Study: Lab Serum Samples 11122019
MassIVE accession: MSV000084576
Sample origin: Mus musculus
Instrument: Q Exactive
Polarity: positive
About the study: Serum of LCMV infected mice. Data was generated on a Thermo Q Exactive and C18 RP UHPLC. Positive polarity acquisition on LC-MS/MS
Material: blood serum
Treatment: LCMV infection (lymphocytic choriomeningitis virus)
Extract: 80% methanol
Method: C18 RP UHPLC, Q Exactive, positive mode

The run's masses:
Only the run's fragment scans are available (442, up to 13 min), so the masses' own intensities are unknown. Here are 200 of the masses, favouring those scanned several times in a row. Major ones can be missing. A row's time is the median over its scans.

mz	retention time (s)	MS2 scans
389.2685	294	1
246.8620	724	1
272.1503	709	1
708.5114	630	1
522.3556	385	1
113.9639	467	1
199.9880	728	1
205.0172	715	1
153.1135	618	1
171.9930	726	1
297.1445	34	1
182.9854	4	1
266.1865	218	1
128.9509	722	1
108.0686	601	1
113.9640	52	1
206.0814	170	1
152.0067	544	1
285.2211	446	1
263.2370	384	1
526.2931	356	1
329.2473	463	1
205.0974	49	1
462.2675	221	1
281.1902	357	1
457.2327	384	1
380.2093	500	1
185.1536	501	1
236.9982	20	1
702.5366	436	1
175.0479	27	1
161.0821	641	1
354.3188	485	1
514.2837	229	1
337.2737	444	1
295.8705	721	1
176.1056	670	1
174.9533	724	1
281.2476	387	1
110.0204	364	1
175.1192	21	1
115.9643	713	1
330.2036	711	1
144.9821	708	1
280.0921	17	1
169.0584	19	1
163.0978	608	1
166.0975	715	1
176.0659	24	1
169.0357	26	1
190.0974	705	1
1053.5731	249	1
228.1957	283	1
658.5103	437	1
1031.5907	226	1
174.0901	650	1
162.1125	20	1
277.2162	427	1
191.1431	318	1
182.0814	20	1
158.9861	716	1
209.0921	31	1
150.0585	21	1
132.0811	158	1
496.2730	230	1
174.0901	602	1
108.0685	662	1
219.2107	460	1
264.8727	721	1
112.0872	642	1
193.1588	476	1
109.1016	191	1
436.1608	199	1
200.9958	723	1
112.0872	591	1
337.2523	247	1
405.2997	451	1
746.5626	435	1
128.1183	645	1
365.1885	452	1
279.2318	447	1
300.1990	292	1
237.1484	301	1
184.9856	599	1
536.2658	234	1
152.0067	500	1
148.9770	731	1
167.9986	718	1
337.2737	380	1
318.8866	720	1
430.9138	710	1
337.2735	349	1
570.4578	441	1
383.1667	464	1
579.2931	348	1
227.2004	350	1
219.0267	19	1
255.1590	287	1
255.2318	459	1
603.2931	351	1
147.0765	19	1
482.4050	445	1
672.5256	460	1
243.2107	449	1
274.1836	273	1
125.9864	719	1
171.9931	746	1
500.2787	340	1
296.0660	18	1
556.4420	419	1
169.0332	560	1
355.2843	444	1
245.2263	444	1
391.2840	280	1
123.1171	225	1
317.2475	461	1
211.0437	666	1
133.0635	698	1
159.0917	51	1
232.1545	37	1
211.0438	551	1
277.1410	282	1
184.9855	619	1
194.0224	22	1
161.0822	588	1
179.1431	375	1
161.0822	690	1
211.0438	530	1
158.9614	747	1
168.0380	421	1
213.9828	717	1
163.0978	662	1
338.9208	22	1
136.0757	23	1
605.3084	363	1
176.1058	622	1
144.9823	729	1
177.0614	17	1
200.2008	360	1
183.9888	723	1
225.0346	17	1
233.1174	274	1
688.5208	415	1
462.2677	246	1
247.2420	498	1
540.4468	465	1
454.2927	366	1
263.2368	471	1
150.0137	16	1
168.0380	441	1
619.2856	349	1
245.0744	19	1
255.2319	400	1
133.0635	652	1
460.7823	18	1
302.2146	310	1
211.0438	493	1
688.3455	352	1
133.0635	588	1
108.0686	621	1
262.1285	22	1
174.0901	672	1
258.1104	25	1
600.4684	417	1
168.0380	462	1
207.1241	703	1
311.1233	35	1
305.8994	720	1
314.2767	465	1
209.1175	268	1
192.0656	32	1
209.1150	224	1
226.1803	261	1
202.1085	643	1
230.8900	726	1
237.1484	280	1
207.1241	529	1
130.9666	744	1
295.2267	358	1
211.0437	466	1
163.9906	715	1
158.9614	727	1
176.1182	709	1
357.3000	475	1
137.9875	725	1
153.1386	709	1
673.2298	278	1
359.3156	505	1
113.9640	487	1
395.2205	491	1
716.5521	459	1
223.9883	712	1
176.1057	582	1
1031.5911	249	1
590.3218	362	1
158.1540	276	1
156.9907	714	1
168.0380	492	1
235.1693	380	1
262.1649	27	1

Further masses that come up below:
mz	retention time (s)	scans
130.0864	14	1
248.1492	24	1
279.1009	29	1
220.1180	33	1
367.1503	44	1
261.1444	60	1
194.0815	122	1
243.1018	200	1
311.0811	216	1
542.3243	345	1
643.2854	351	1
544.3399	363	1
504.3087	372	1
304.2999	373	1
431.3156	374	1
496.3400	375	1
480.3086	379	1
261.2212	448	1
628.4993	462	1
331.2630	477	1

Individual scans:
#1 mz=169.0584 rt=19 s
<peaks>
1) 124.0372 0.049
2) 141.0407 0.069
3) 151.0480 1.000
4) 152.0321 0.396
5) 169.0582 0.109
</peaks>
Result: Glutamine, NC(=O)CCC(N)C(=O)O; C5H10N2O3, [M+Na]+. No standard was run. Class: Carboxylic acids and derivatives.
Assigned peaks: 124.0372 = C4H7NNaO2+ loss of CH3NO; 151.0480 = C5H8N2NaO2+ loss of H2O; 152.0321 = C5H7NNaO3+ loss of NH3; 169.0582 = C5H10N2NaO3+ (precursor)
Structure candidates for C5H10N2O3 [M+Na]+, most likely first: Glutamine, NC(=O)CCC(N)C(=O)O 94%; other 6%

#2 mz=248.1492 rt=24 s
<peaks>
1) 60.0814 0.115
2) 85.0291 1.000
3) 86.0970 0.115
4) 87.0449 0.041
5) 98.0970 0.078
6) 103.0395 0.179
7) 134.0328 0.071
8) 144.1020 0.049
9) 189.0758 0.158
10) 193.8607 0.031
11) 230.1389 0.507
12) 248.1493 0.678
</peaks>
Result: Level 3: CAR 4:0;O | C11H21NO5 | [M+H]+. The places of the oxygens and of any double bond are not determined.
Assigned peaks: 60.0814 = C3H10N+; 85.0291 = C4H5O2+; 86.0970 = C5H12N+; 87.0449 = C4H7O2+; 98.0970 = C6H12N+; 103.0395 = C4H7O3+; 144.1020 = C7H14NO2+; 189.0758 = C8H13O5+ loss of C3H9N; 230.1389 = C11H20NO4+ loss of H2O; 248.1493 = C11H22NO5+ (precursor)

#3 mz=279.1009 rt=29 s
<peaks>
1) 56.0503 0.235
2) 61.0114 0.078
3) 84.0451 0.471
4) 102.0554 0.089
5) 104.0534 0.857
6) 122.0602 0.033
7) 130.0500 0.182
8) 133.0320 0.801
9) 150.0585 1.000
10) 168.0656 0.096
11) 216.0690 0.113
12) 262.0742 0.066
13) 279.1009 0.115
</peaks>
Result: [M+H]+ of gamma-Glutamylmethionine (C10H18N2O5S); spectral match. CSCCC(N=C(O)CCC(N)C(=O)O)C(=O)O. (Organic acids and derivatives / Carboxylic acids and derivatives).
Assigned peaks: 56.0503 = C3H6N+; 61.0114 = C2H5S+; 84.0451 = C4H6NO+; 102.0554 = C4H8NO2+ (*CCC(N)C(=O)O); 104.0534 = C4H10NS+; 122.0602 = C7H8NO+; 130.0500 = C5H8NO3+; 133.0320 = C5H9O2S+ (*C(CCSC)C(=O)O); 150.0585 = C5H12NO2S+; 168.0656 = C8H10NO3+; 216.0690 = C9H14NO3S+ loss of CH5NO2; 279.1009 = C10H19N2O5S+ (precursor)

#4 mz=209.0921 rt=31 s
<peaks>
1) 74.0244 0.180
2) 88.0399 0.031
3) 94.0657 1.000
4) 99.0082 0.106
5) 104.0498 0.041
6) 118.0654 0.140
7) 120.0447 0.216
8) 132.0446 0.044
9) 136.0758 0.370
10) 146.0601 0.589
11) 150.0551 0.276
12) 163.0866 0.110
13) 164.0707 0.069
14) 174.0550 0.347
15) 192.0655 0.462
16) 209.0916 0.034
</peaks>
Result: Putatively Kynurenine (C10H12N2O3, [M+H]+): Nc1ccccc1C(=O)CC(N)C(=O)O. (Organooxygen compounds).
Assigned peaks: 74.0244 = C2H4NO2+; 88.0399 = C3H6NO2+; 94.0657 = C6H8N+ (*c1ccccc1N); 99.0082 = C4H3O3+; 104.0498 = C7H6N+; 118.0654 = C8H8N+ loss of C2H5NO3; 120.0447 = C7H6NO+ (*C(=O)c1ccccc1N); 132.0446 = C8H6NO+ loss of C2H7NO2; 136.0758 = C8H10NO+ (*CC(=O)c1ccccc1N); 146.0601 = C9H8NO+ loss of CH5NO2; 150.0551 = C8H8NO2+ loss of C2H5NO; 163.0866 = C9H11N2O+ loss of CH2O2; 164.0707 = C9H10NO2+ loss of CH3NO; 174.0550 = C10H8NO2+ loss of H2O + NH3; 192.0655 = C10H10NO3+ loss of NH3; 209.0916 = C10H13N2O3+ (precursor)

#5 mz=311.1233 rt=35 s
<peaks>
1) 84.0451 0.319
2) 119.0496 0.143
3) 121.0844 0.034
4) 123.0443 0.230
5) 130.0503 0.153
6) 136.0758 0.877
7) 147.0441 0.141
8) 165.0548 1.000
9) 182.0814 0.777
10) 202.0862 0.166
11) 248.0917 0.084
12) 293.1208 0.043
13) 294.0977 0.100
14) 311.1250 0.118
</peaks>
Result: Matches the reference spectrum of Glutamyltyrosine. Formula C14H18N2O6, ion [M+H]+, structure NC(CCC(O)=NC(Cc1ccc(O)cc1)C(=O)O)C(=O)O. Class: Carboxylic acids and derivatives.
Assigned peaks: 84.0451 = C4H6NO+; 119.0496 = C8H7O+; 123.0443 = C7H7O2+; 130.0503 = C5H8NO3+; 136.0758 = C8H10NO+ tyrosine immonium; 147.0441 = C9H7O2+; 165.0548 = C9H9O3+ (*C(Cc1ccc(O)cc1)C(=O)O); 182.0814 = C9H12NO3+; 202.0862 = C12H12NO2+; 248.0917 = C13H14NO4+ loss of CH5NO2; 294.0977 = C14H16NO6+ loss of NH3; 311.1250 = C14H19N2O6+ (precursor)

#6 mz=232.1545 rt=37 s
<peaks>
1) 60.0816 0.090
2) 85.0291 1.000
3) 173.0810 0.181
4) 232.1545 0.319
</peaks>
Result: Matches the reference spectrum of CAR 4:0: C11H22NO4, ion [M]+. Compound class: acylcarnitine.
Assigned peaks: 60.0816 = C3H10N+; 85.0291 = C4H5O2+; 173.0810 = C8H13O4+ loss of C3H9N; 232.1545 = C11H22NO4+ (precursor)

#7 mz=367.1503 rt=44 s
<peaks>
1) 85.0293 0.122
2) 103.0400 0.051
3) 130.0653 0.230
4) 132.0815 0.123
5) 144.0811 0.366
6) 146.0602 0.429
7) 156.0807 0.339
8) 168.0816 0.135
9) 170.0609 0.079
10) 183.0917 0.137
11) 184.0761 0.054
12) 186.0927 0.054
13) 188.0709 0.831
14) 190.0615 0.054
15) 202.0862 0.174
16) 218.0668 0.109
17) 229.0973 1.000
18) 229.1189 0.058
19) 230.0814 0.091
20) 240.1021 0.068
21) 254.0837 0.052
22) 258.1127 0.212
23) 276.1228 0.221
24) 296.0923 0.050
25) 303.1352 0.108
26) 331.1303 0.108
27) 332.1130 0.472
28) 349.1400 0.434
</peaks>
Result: Level 3: C17H22N2O7 | [M+H]+ | 1-beta-D-Glucopyranosyl-L-tryptophan or isomer | NC(Cc1cn(C2OC(CO)C(O)C(O)C2O)c2ccccc12)C(=O)O. Class: Nucleoside and nucleotide analogues.
Assigned peaks: 85.0293 = C4H5O2+; 130.0653 = C9H8N+; 132.0815 = C9H10N+; 144.0811 = C10H10N+; 146.0602 = C9H8NO+; 156.0807 = C11H10N+; 168.0816 = C12H10N+; 170.0609 = C11H8NO+; 183.0917 = C12H11N2+; 184.0761 = C12H10NO+; 186.0927 = C12H12NO+; 188.0709 = C11H10NO2+; 202.0862 = C12H12NO2+; 218.0668 = C8H12NO6+; 229.0973 = C13H13N2O2+; 230.0814 = C13H12NO3+; 240.1021 = C15H14NO2+; 258.1127 = C15H16NO3+; 303.1352 = C16H19N2O4+ loss of CH2O2 + H2O; 332.1130 = C17H18NO6+ loss of H2O + NH3

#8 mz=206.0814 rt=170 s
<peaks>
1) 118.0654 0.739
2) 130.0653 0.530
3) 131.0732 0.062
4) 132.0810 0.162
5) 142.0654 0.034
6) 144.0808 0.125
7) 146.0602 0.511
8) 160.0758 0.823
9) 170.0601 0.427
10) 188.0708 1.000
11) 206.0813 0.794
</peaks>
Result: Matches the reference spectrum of Indolelactic acid. Formula C11H11NO3, ion [M+H]+, structure O=C(O)C(O)Cc1c[nH]c2ccccc12. Belongs to Organoheterocyclic compounds / Indoles and derivatives.
Assigned peaks: 118.0654 = C8H8N+ (*c1c[nH]c2ccccc12); 130.0653 = C9H8N+ indolylmethyl (quinolinium); 132.0810 = C9H10N+ (*Cc1c[nH]c2ccccc12); 142.0654 = C10H8N+ loss of CH2O2 + H2O; 144.0808 = C10H10N+ loss of CH2O3; 146.0602 = C9H8NO+ loss of C2H4O2; 160.0758 = C10H10NO+ loss of CH2O2; 170.0601 = C11H8NO+ loss of 2 H2O; 188.0708 = C11H10NO2+ loss of H2O; 206.0813 = C11H12NO3+ (precursor)

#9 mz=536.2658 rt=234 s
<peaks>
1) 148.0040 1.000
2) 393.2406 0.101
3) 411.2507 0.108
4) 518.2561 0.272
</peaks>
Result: Tentatively CC(CCC(=O)NCCS(=O)(=O)O)C1CCC2C3C(O)CC4CC(O)CCC4(C)C3CC(=O)C12C or a related isomer (C26H43NO7S, [M+Na]+). Class: Steroids and steroid derivatives.
Assigned peaks: 411.2507 = C24H36NaO4+; 518.2561 = C26H41NNaO6S+ loss of H2O

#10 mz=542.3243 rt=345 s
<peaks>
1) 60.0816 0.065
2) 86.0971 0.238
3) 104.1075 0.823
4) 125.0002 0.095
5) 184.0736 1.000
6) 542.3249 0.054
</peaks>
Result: LPC 20:5, C28H48NO7P, [M+H]+; lysophosphatidylcholine by its class-specific fragments.
Assigned peaks: 60.0816 = C3H10N+; 86.0971 = C5H12N+; 104.1075 = C5H14NO+; 125.0002 = C2H6O4P+; 184.0736 = C5H15NO4P+; 542.3249 = C28H49NO7P+ (precursor)

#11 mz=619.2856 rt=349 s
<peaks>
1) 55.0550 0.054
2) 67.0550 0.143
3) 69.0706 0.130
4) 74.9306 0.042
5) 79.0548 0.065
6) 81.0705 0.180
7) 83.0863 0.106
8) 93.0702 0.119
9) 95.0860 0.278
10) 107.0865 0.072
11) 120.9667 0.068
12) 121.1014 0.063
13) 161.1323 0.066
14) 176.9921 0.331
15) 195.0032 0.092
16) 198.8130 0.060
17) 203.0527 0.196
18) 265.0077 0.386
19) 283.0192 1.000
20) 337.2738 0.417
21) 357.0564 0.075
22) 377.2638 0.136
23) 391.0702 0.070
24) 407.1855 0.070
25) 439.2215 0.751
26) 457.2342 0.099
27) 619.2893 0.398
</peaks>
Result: A weak lead: LPI 18:2, C27H49O12P, [M+Na]+.
Assigned peaks: 55.0550 = C4H7+; 67.0550 = C5H7+; 69.0706 = C5H9+; 79.0548 = C6H7+; 81.0705 = C6H9+; 83.0863 = C6H11+; 93.0702 = C7H9+; 95.0860 = C7H11+; 107.0865 = C8H11+; 121.1014 = C9H13+; 161.1323 = C12H17+; 176.9921 = C3H7NaO5P+; 195.0032 = C3H9NaO6P+; 203.0527 = C6H12NaO6+; 283.0192 = C6H13NaO9P+; 337.2738 = C21H37O3+; 357.0564 = C9H19NaO11P+; 407.1855 = C18H32O8P+; 457.2342 = C21H39NaO7P+; 619.2893 = C27H49NaO12P+ (precursor)

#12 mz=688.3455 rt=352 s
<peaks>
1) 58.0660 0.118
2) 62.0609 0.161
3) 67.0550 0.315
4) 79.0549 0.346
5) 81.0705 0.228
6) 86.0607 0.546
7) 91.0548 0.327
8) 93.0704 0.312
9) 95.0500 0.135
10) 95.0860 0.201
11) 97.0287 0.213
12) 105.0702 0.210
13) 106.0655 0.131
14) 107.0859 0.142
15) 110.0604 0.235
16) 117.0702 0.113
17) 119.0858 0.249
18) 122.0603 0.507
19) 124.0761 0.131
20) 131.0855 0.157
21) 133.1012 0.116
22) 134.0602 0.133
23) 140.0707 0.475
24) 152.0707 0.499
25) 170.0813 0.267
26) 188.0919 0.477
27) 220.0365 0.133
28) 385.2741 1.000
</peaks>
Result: Tentatively CCC=CCC=CCC=CCC=CCC=CCC=CCCC(=O)OC(CO)COP(=O)(O)OCCNCC1(O)OCC(O)C(O)C1O or a related isomer (C33H54NO12P, [M+H]+).
Assigned peaks: 58.0660 = C3H8N+; 62.0609 = C2H8NO+; 67.0550 = C5H7+; 79.0549 = C6H7+; 81.0705 = C6H9+; 86.0607 = C4H8NO+; 91.0548 = C7H7+; 93.0704 = C7H9+; 95.0500 = C6H7O+; 95.0860 = C7H11+; 97.0287 = C5H5O2+; 105.0702 = C8H9+; 106.0655 = C7H8N+; 107.0859 = C8H11+; 110.0604 = C6H8NO+; 117.0702 = C9H9+; 119.0858 = C9H11+; 122.0603 = C7H8NO+; 124.0761 = C7H10NO+; 131.0855 = C10H11+; 133.1012 = C10H13+; 134.0602 = C8H8NO+; 140.0707 = C7H10NO2+; 152.0707 = C8H10NO2+; 170.0813 = C8H12NO3+; 188.0919 = C8H14NO4+; 220.0365 = C11H8O5+•; 385.2741 = C25H37O3+

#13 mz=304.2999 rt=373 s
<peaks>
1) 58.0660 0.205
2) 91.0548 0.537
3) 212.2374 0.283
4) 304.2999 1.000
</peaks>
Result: [M]+ of C21H38N: Benzododecinium, CCCCCCCCCCCC[N+](C)(C)Cc1ccccc1, or an isomer much like it. Class: Benzene and substituted derivatives.
Assigned peaks: 58.0660 = C3H8N+; 91.0548 = C7H7+; 212.2374 = C14H30N+ loss of C7H8; 304.2999 = C21H38N+ (precursor)

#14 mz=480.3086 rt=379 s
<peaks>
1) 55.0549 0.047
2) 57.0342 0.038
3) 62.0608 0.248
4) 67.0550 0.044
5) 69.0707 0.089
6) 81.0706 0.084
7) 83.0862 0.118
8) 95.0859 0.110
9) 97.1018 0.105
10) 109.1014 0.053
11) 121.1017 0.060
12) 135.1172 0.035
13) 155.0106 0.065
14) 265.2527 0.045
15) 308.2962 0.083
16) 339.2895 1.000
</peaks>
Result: LPE 18:1, C23H46NO7P, [M+H]+; lysophosphatidylethanolamine by its class-specific fragments.
Assigned peaks: 55.0549 = C4H7+; 62.0608 = C2H8NO+; 67.0550 = C5H7+; 69.0707 = C5H9+; 81.0706 = C6H9+; 83.0862 = C6H11+; 95.0859 = C7H11+; 97.1018 = C7H13+; 109.1014 = C8H13+; 121.1017 = C9H13+; 155.0106 = C3H8O5P+; 265.2527 = C18H33O+; 308.2962 = C20H38NO+; 339.2895 = C21H39O3+

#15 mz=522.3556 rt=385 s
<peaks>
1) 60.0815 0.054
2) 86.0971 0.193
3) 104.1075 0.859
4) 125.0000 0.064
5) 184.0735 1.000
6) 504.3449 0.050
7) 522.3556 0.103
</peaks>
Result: Lipid: LPC 18:1 (C26H52NO7P, [M+H]+).
Assigned peaks: 60.0815 = C3H10N+; 86.0971 = C5H12N+; 104.1075 = C5H14NO+; 125.0000 = C2H6O4P+; 184.0735 = C5H15NO4P+; 504.3449 = C26H51NO6P+ loss of H2O; 522.3556 = C26H53NO7P+ (precursor)

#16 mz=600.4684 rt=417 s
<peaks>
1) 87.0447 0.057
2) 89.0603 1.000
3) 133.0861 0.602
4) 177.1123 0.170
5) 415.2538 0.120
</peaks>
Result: Likely Polidocanol, CCCCCCCCCCCCOCCOCCOCCOCCOCCOCCOCCOCCOCCO or a close isomer (C30H62O10, [M+NH4]+). Class: Organooxygen compounds.
Assigned peaks: 87.0447 = C4H7O2+; 89.0603 = C4H9O2+; 133.0861 = C6H13O3+; 177.1123 = C8H17O4+

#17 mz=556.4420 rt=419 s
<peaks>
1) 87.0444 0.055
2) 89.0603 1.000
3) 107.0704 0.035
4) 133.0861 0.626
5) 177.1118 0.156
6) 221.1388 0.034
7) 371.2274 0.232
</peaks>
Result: Likely Octaethylene glycol monododecyl ether, CCCCCCCCCCCCOCCOCCOCCOCCOCCOCCOCCOCCO or a close isomer (C28H58O9, [M+NH4]+). Class: Organooxygen compounds.
Assigned peaks: 87.0444 = C4H7O2+; 89.0603 = C4H9O2+; 133.0861 = C6H13O3+; 177.1118 = C8H17O4+

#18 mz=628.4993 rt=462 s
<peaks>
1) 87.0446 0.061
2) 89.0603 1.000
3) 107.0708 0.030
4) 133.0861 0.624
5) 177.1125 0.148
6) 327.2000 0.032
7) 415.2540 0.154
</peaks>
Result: Tentatively CCCCCCCCCCCCCCOCCOCCOCCOCCOCCOCCOCCOCCOCCO or a related isomer (C32H66O10, [M+NH4]+). Class: Organooxygen compounds.
Assigned peaks: 87.0446 = C4H7O2+; 89.0603 = C4H9O2+; 133.0861 = C6H13O3+; 177.1125 = C8H17O4+; 415.2540 = C18H39O10+

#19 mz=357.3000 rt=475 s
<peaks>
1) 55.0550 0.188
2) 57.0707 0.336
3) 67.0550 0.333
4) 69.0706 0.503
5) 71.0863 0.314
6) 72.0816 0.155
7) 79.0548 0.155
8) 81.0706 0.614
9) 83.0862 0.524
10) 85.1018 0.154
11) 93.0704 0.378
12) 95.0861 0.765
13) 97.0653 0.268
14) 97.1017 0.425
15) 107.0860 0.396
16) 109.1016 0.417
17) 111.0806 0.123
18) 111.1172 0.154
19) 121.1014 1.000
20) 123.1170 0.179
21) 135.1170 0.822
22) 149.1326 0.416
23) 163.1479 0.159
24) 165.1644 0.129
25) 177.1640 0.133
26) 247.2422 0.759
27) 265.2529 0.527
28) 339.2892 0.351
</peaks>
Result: A weak lead: MG 18:1, C21H40O4, [M+H]+.
Assigned peaks: 55.0550 = C4H7+; 57.0707 = C4H9+; 67.0550 = C5H7+; 69.0706 = C5H9+; 71.0863 = C5H11+; 79.0548 = C6H7+; 81.0706 = C6H9+; 83.0862 = C6H11+; 85.1018 = C6H13+; 93.0704 = C7H9+; 95.0861 = C7H11+; 97.0653 = C6H9O+; 97.1017 = C7H13+; 107.0860 = C8H11+; 109.1016 = C8H13+; 111.0806 = C7H11O+; 111.1172 = C8H15+; 121.1014 = C9H13+; 123.1170 = C9H15+; 135.1170 = C10H15+; 149.1326 = C11H17+; 163.1479 = C12H19+; 165.1644 = C12H21+; 177.1640 = C13H21+; 247.2422 = C18H31+; 265.2529 = C18H33O+ loss of C3H8O3

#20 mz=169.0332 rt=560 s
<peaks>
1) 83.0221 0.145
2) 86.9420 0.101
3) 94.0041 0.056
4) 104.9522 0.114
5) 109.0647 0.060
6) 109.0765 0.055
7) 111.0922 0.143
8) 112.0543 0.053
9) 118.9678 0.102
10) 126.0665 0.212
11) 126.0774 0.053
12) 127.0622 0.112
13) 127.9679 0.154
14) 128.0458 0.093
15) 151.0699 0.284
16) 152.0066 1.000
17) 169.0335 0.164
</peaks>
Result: [M+Na]+ of C3H6N4O3, probably Triuret, NC(=O)NC(=O)NC(N)=O.

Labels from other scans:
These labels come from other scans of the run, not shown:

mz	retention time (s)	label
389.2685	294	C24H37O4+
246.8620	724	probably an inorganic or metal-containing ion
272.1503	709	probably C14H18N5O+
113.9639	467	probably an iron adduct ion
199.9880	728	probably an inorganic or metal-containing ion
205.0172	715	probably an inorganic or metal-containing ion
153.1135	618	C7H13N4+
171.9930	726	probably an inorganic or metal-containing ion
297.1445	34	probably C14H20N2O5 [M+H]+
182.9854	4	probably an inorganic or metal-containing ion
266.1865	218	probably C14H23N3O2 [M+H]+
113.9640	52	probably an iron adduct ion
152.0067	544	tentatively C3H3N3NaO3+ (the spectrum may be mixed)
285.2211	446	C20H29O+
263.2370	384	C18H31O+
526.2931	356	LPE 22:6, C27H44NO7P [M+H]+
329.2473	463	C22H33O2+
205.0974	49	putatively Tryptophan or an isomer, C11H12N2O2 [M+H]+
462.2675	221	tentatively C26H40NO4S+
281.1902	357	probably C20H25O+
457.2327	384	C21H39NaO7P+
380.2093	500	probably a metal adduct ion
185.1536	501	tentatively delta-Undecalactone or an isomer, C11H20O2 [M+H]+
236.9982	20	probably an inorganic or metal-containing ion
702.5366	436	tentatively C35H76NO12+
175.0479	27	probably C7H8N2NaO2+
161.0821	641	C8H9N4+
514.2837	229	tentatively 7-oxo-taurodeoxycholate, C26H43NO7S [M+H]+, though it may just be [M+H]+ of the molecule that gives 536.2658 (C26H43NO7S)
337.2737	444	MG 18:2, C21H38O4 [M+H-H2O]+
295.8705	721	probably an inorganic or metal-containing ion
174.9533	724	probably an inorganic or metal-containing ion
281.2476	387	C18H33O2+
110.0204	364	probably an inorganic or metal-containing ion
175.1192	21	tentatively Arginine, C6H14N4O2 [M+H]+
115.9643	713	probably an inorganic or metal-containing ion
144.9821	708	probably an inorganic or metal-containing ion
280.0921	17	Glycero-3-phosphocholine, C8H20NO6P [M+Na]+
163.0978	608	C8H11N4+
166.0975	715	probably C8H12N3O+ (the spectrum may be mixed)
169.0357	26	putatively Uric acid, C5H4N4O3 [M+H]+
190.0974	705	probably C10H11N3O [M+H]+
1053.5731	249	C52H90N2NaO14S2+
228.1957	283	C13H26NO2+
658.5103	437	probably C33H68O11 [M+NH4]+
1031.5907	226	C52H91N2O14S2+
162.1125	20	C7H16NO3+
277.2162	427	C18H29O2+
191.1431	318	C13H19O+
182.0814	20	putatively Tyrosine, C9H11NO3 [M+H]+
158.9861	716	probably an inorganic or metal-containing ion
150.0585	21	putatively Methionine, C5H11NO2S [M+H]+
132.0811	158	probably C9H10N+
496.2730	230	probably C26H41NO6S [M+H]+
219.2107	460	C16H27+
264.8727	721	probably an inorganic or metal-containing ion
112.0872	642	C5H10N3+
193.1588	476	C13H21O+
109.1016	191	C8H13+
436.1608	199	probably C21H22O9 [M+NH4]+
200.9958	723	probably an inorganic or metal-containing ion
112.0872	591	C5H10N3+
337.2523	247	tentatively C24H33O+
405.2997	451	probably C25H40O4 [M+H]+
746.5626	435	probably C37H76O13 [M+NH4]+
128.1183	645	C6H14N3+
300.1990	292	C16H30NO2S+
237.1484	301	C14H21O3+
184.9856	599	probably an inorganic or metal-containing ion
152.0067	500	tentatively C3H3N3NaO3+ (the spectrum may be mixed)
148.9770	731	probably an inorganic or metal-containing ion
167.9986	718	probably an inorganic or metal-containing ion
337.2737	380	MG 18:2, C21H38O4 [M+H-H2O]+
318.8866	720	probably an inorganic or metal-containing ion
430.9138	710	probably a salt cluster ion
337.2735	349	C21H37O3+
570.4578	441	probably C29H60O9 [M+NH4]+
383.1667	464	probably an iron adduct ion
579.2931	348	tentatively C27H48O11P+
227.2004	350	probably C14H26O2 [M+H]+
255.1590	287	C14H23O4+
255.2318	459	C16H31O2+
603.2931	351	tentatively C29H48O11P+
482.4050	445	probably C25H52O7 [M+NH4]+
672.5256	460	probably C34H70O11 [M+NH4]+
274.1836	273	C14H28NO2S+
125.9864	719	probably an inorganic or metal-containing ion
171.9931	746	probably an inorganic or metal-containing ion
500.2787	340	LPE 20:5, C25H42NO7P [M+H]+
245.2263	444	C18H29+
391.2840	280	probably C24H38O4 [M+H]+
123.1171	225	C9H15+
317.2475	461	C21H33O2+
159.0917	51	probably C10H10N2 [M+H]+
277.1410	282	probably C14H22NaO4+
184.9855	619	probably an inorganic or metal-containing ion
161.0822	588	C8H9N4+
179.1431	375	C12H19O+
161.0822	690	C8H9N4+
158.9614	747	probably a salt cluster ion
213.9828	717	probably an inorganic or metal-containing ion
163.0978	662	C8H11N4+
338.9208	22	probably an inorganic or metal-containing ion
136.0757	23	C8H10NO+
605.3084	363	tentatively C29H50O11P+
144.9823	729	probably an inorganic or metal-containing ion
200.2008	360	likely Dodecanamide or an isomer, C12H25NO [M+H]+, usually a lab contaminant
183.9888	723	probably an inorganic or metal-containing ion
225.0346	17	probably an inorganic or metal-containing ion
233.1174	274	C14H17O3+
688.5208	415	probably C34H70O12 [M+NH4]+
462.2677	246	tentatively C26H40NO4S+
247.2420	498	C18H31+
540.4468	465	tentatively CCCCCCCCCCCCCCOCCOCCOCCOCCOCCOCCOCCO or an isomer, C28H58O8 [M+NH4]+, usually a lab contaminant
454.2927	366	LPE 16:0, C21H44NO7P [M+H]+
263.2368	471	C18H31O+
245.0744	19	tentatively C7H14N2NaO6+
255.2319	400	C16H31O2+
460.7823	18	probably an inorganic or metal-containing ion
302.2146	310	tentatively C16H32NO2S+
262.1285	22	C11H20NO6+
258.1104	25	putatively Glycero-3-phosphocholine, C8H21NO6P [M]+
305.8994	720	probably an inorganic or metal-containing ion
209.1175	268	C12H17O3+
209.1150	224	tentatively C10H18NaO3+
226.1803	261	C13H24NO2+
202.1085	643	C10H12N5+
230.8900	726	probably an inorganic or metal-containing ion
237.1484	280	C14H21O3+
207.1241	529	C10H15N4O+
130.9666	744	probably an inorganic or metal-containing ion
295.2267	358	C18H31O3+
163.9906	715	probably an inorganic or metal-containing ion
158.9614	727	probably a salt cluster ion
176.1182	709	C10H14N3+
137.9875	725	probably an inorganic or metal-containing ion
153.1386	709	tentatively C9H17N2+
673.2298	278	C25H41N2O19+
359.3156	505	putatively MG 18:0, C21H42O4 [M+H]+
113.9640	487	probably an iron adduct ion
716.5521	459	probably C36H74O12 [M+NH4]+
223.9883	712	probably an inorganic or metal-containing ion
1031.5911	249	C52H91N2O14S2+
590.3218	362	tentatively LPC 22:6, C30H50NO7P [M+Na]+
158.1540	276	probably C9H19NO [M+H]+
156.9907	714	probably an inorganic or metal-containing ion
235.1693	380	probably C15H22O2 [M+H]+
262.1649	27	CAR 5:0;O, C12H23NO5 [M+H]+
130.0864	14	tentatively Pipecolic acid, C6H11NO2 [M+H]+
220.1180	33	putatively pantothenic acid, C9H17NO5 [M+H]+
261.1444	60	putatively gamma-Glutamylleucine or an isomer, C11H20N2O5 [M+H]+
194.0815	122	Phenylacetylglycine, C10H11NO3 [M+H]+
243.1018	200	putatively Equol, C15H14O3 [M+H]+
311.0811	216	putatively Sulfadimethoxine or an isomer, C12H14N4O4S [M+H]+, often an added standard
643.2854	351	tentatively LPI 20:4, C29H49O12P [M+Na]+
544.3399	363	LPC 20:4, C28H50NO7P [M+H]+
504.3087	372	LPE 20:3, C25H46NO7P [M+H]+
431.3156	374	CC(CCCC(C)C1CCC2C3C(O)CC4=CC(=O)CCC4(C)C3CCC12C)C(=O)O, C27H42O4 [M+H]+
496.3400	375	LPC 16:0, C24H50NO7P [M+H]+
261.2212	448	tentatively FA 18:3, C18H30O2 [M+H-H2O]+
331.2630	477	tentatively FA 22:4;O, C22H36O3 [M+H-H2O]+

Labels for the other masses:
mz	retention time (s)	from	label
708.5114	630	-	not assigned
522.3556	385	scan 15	LPC 18:1, C26H52NO7P [M+H]+
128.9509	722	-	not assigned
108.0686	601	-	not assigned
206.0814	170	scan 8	putatively Indolelactic acid, C11H11NO3 [M+H]+
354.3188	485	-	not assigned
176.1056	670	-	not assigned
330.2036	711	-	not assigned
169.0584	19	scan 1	Glutamine, C5H10N2O3 [M+Na]+
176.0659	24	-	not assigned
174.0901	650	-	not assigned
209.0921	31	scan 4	putatively Kynurenine, C10H12N2O3 [M+H]+
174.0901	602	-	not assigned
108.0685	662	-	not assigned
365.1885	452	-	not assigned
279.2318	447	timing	probably [M+H]+ of the molecule that gives 261.2212 (tentatively FA 18:3)
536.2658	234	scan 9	tentatively CC(CCC(=O)NCCS(=O)(=O)O)C1CCC2C3C(O)CC4CC(O)CCC4(C)C3CC(=O)C12C or an isomer, C26H43NO7S [M+Na]+
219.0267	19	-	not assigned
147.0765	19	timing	probably [M+H]+ of the molecule that gives 169.0584 (Glutamine)
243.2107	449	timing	probably [M+H-2H2O]+ of the molecule that gives 261.2212 (tentatively FA 18:3)
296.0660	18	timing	probably [M+K]+ of the molecule that gives 280.0921 (Glycero-3-phosphocholine)
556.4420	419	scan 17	likely Octaethylene glycol monododecyl ether or an isomer, C28H58O9 [M+NH4]+, usually a lab contaminant
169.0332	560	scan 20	likely Triuret, C3H6N4O3 [M+Na]+
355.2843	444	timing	probably [M+H]+ of the molecule that gives 337.2737 (MG 18:2)
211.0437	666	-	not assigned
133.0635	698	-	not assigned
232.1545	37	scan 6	putatively CAR 4:0, C11H22NO4 [M]+
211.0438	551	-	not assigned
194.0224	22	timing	probably [M+2Na-H]+ of the molecule that gives 150.0585 (putatively Methionine)
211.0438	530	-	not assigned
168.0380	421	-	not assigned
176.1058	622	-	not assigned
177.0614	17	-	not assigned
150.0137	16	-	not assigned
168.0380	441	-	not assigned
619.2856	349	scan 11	tentatively LPI 18:2, C27H49O12P [M+Na]+
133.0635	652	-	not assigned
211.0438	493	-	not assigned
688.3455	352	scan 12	tentatively CCC=CCC=CCC=CCC=CCC=CCC=CCCC(=O)OC(CO)COP(=O)(O)OCCNCC1(O)OCC(O)C(O)C1O or an isomer, C33H54NO12P [M+H]+
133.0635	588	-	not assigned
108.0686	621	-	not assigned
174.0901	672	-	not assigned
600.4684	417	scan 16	likely Polidocanol or an isomer, C30H62O10 [M+NH4]+, usually a lab contaminant
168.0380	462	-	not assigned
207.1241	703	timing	probably [M+NH4]+ of the molecule that gives 190.0974 (C10H11N3O)
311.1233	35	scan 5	putatively Glutamyltyrosine, C14H18N2O6 [M+H]+
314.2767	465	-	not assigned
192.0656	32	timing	probably [M+H-NH3]+ of the molecule that gives 209.0921 (putatively Kynurenine)
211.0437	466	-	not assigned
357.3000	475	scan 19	tentatively MG 18:1, C21H40O4 [M+H]+
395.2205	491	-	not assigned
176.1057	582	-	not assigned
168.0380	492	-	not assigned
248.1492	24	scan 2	CAR 4:0;O, C11H21NO5 [M+H]+
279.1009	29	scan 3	putatively gamma-Glutamylmethionine, C10H18N2O5S [M+H]+
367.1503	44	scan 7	tentatively 1-beta-D-Glucopyranosyl-L-tryptophan or an isomer, C17H22N2O7 [M+H]+
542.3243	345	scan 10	LPC 20:5, C28H48NO7P [M+H]+
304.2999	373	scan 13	Benzododecinium or an isomer, C21H38N [M]+, usually a lab contaminant
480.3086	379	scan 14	LPE 18:1, C23H46NO7P [M+H]+
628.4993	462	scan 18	tentatively CCCCCCCCCCCCCCOCCOCCOCCOCCOCCOCCOCCOCCOCCO or an isomer, C32H66O10 [M+NH4]+, usually a lab contaminant

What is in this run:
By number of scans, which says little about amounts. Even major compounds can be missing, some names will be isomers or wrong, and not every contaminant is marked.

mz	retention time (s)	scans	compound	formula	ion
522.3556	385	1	LPC 18:1	C26H52NO7P	[M+H]+
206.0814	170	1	putatively Indolelactic acid	C11H11NO3	[M+H]+
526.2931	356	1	LPE 22:6	C27H44NO7P	[M+H]+
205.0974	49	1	putatively Tryptophan or an isomer	C11H12N2O2	[M+H]+
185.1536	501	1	tentatively delta-Undecalactone or an isomer	C11H20O2	[M+H]+
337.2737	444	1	MG 18:2	C21H38O4	[M+H-H2O]+
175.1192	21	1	tentatively Arginine	C6H14N4O2	[M+H]+
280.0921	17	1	Glycero-3-phosphocholine	C8H20NO6P	[M+Na]+
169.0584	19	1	Glutamine	C5H10N2O3	[M+Na]+
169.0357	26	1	putatively Uric acid	C5H4N4O3	[M+H]+
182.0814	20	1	putatively Tyrosine	C9H11NO3	[M+H]+
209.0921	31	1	putatively Kynurenine	C10H12N2O3	[M+H]+
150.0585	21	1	putatively Methionine	C5H11NO2S	[M+H]+
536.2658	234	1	tentatively CC(CCC(=O)NCCS(=O)(=O)O)C1CCC2C3C(O)CC4CC(O)CCC4(C)C3CC(=O)C12C or an isomer	C26H43NO7S	[M+Na]+
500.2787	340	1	LPE 20:5	C25H42NO7P	[M+H]+
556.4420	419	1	likely Octaethylene glycol monododecyl ether or an isomer, usually a lab contaminant	C28H58O9	[M+NH4]+
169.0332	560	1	likely Triuret	C3H6N4O3	[M+Na]+
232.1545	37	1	putatively CAR 4:0	C11H22NO4	[M]+
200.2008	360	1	likely Dodecanamide or an isomer, usually a lab contaminant	C12H25NO	[M+H]+
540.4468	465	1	tentatively CCCCCCCCCCCCCCOCCOCCOCCOCCOCCOCCOCCO or an isomer, usually a lab contaminant	C28H58O8	[M+NH4]+
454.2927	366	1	LPE 16:0	C21H44NO7P	[M+H]+
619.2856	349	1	tentatively LPI 18:2	C27H49O12P	[M+Na]+
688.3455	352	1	tentatively CCC=CCC=CCC=CCC=CCC=CCC=CCCC(=O)OC(CO)COP(=O)(O)OCCNCC1(O)OCC(O)C(O)C1O or an isomer	C33H54NO12P	[M+H]+
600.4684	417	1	likely Polidocanol or an isomer, usually a lab contaminant	C30H62O10	[M+NH4]+
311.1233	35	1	putatively Glutamyltyrosine	C14H18N2O6	[M+H]+
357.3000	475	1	tentatively MG 18:1	C21H40O4	[M+H]+
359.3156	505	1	putatively MG 18:0	C21H42O4	[M+H]+
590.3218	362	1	tentatively LPC 22:6	C30H50NO7P	[M+Na]+
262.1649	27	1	CAR 5:0;O	C12H23NO5	[M+H]+
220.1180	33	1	putatively pantothenic acid	C9H17NO5	[M+H]+
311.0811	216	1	putatively Sulfadimethoxine or an isomer, often an added standard	C12H14N4O4S	[M+H]+
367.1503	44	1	tentatively 1-beta-D-Glucopyranosyl-L-tryptophan or an isomer	C17H22N2O7	[M+H]+
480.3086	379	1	LPE 18:1	C23H46NO7P	[M+H]+
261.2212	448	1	tentatively FA 18:3	C18H30O2	[M+H-H2O]+
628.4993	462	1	tentatively CCCCCCCCCCCCCCOCCOCCOCCOCCOCCOCCOCCOCCOCCO or an isomer, usually a lab contaminant	C32H66O10	[M+NH4]+
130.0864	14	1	tentatively Pipecolic acid	C6H11NO2	[M+H]+
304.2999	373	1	Benzododecinium or an isomer, usually a lab contaminant	C21H38N	[M]+
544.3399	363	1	LPC 20:4	C28H50NO7P	[M+H]+
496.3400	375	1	LPC 16:0	C24H50NO7P	[M+H]+
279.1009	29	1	putatively gamma-Glutamylmethionine	C10H18N2O5S	[M+H]+
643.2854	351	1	tentatively LPI 20:4	C29H49O12P	[M+Na]+
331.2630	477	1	tentatively FA 22:4;O	C22H36O3	[M+H-H2O]+
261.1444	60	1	putatively gamma-Glutamylleucine or an isomer	C11H20N2O5	[M+H]+
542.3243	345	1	LPC 20:5	C28H48NO7P	[M+H]+
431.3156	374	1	CC(CCCC(C)C1CCC2C3C(O)CC4=CC(=O)CCC4(C)C3CCC12C)C(=O)O	C27H42O4	[M+H]+
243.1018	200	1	putatively Equol	C15H14O3	[M+H]+
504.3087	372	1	LPE 20:3	C25H46NO7P	[M+H]+
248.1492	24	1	CAR 4:0;O	C11H21NO5	[M+H]+
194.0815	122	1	Phenylacetylglycine	C10H11NO3	[M+H]+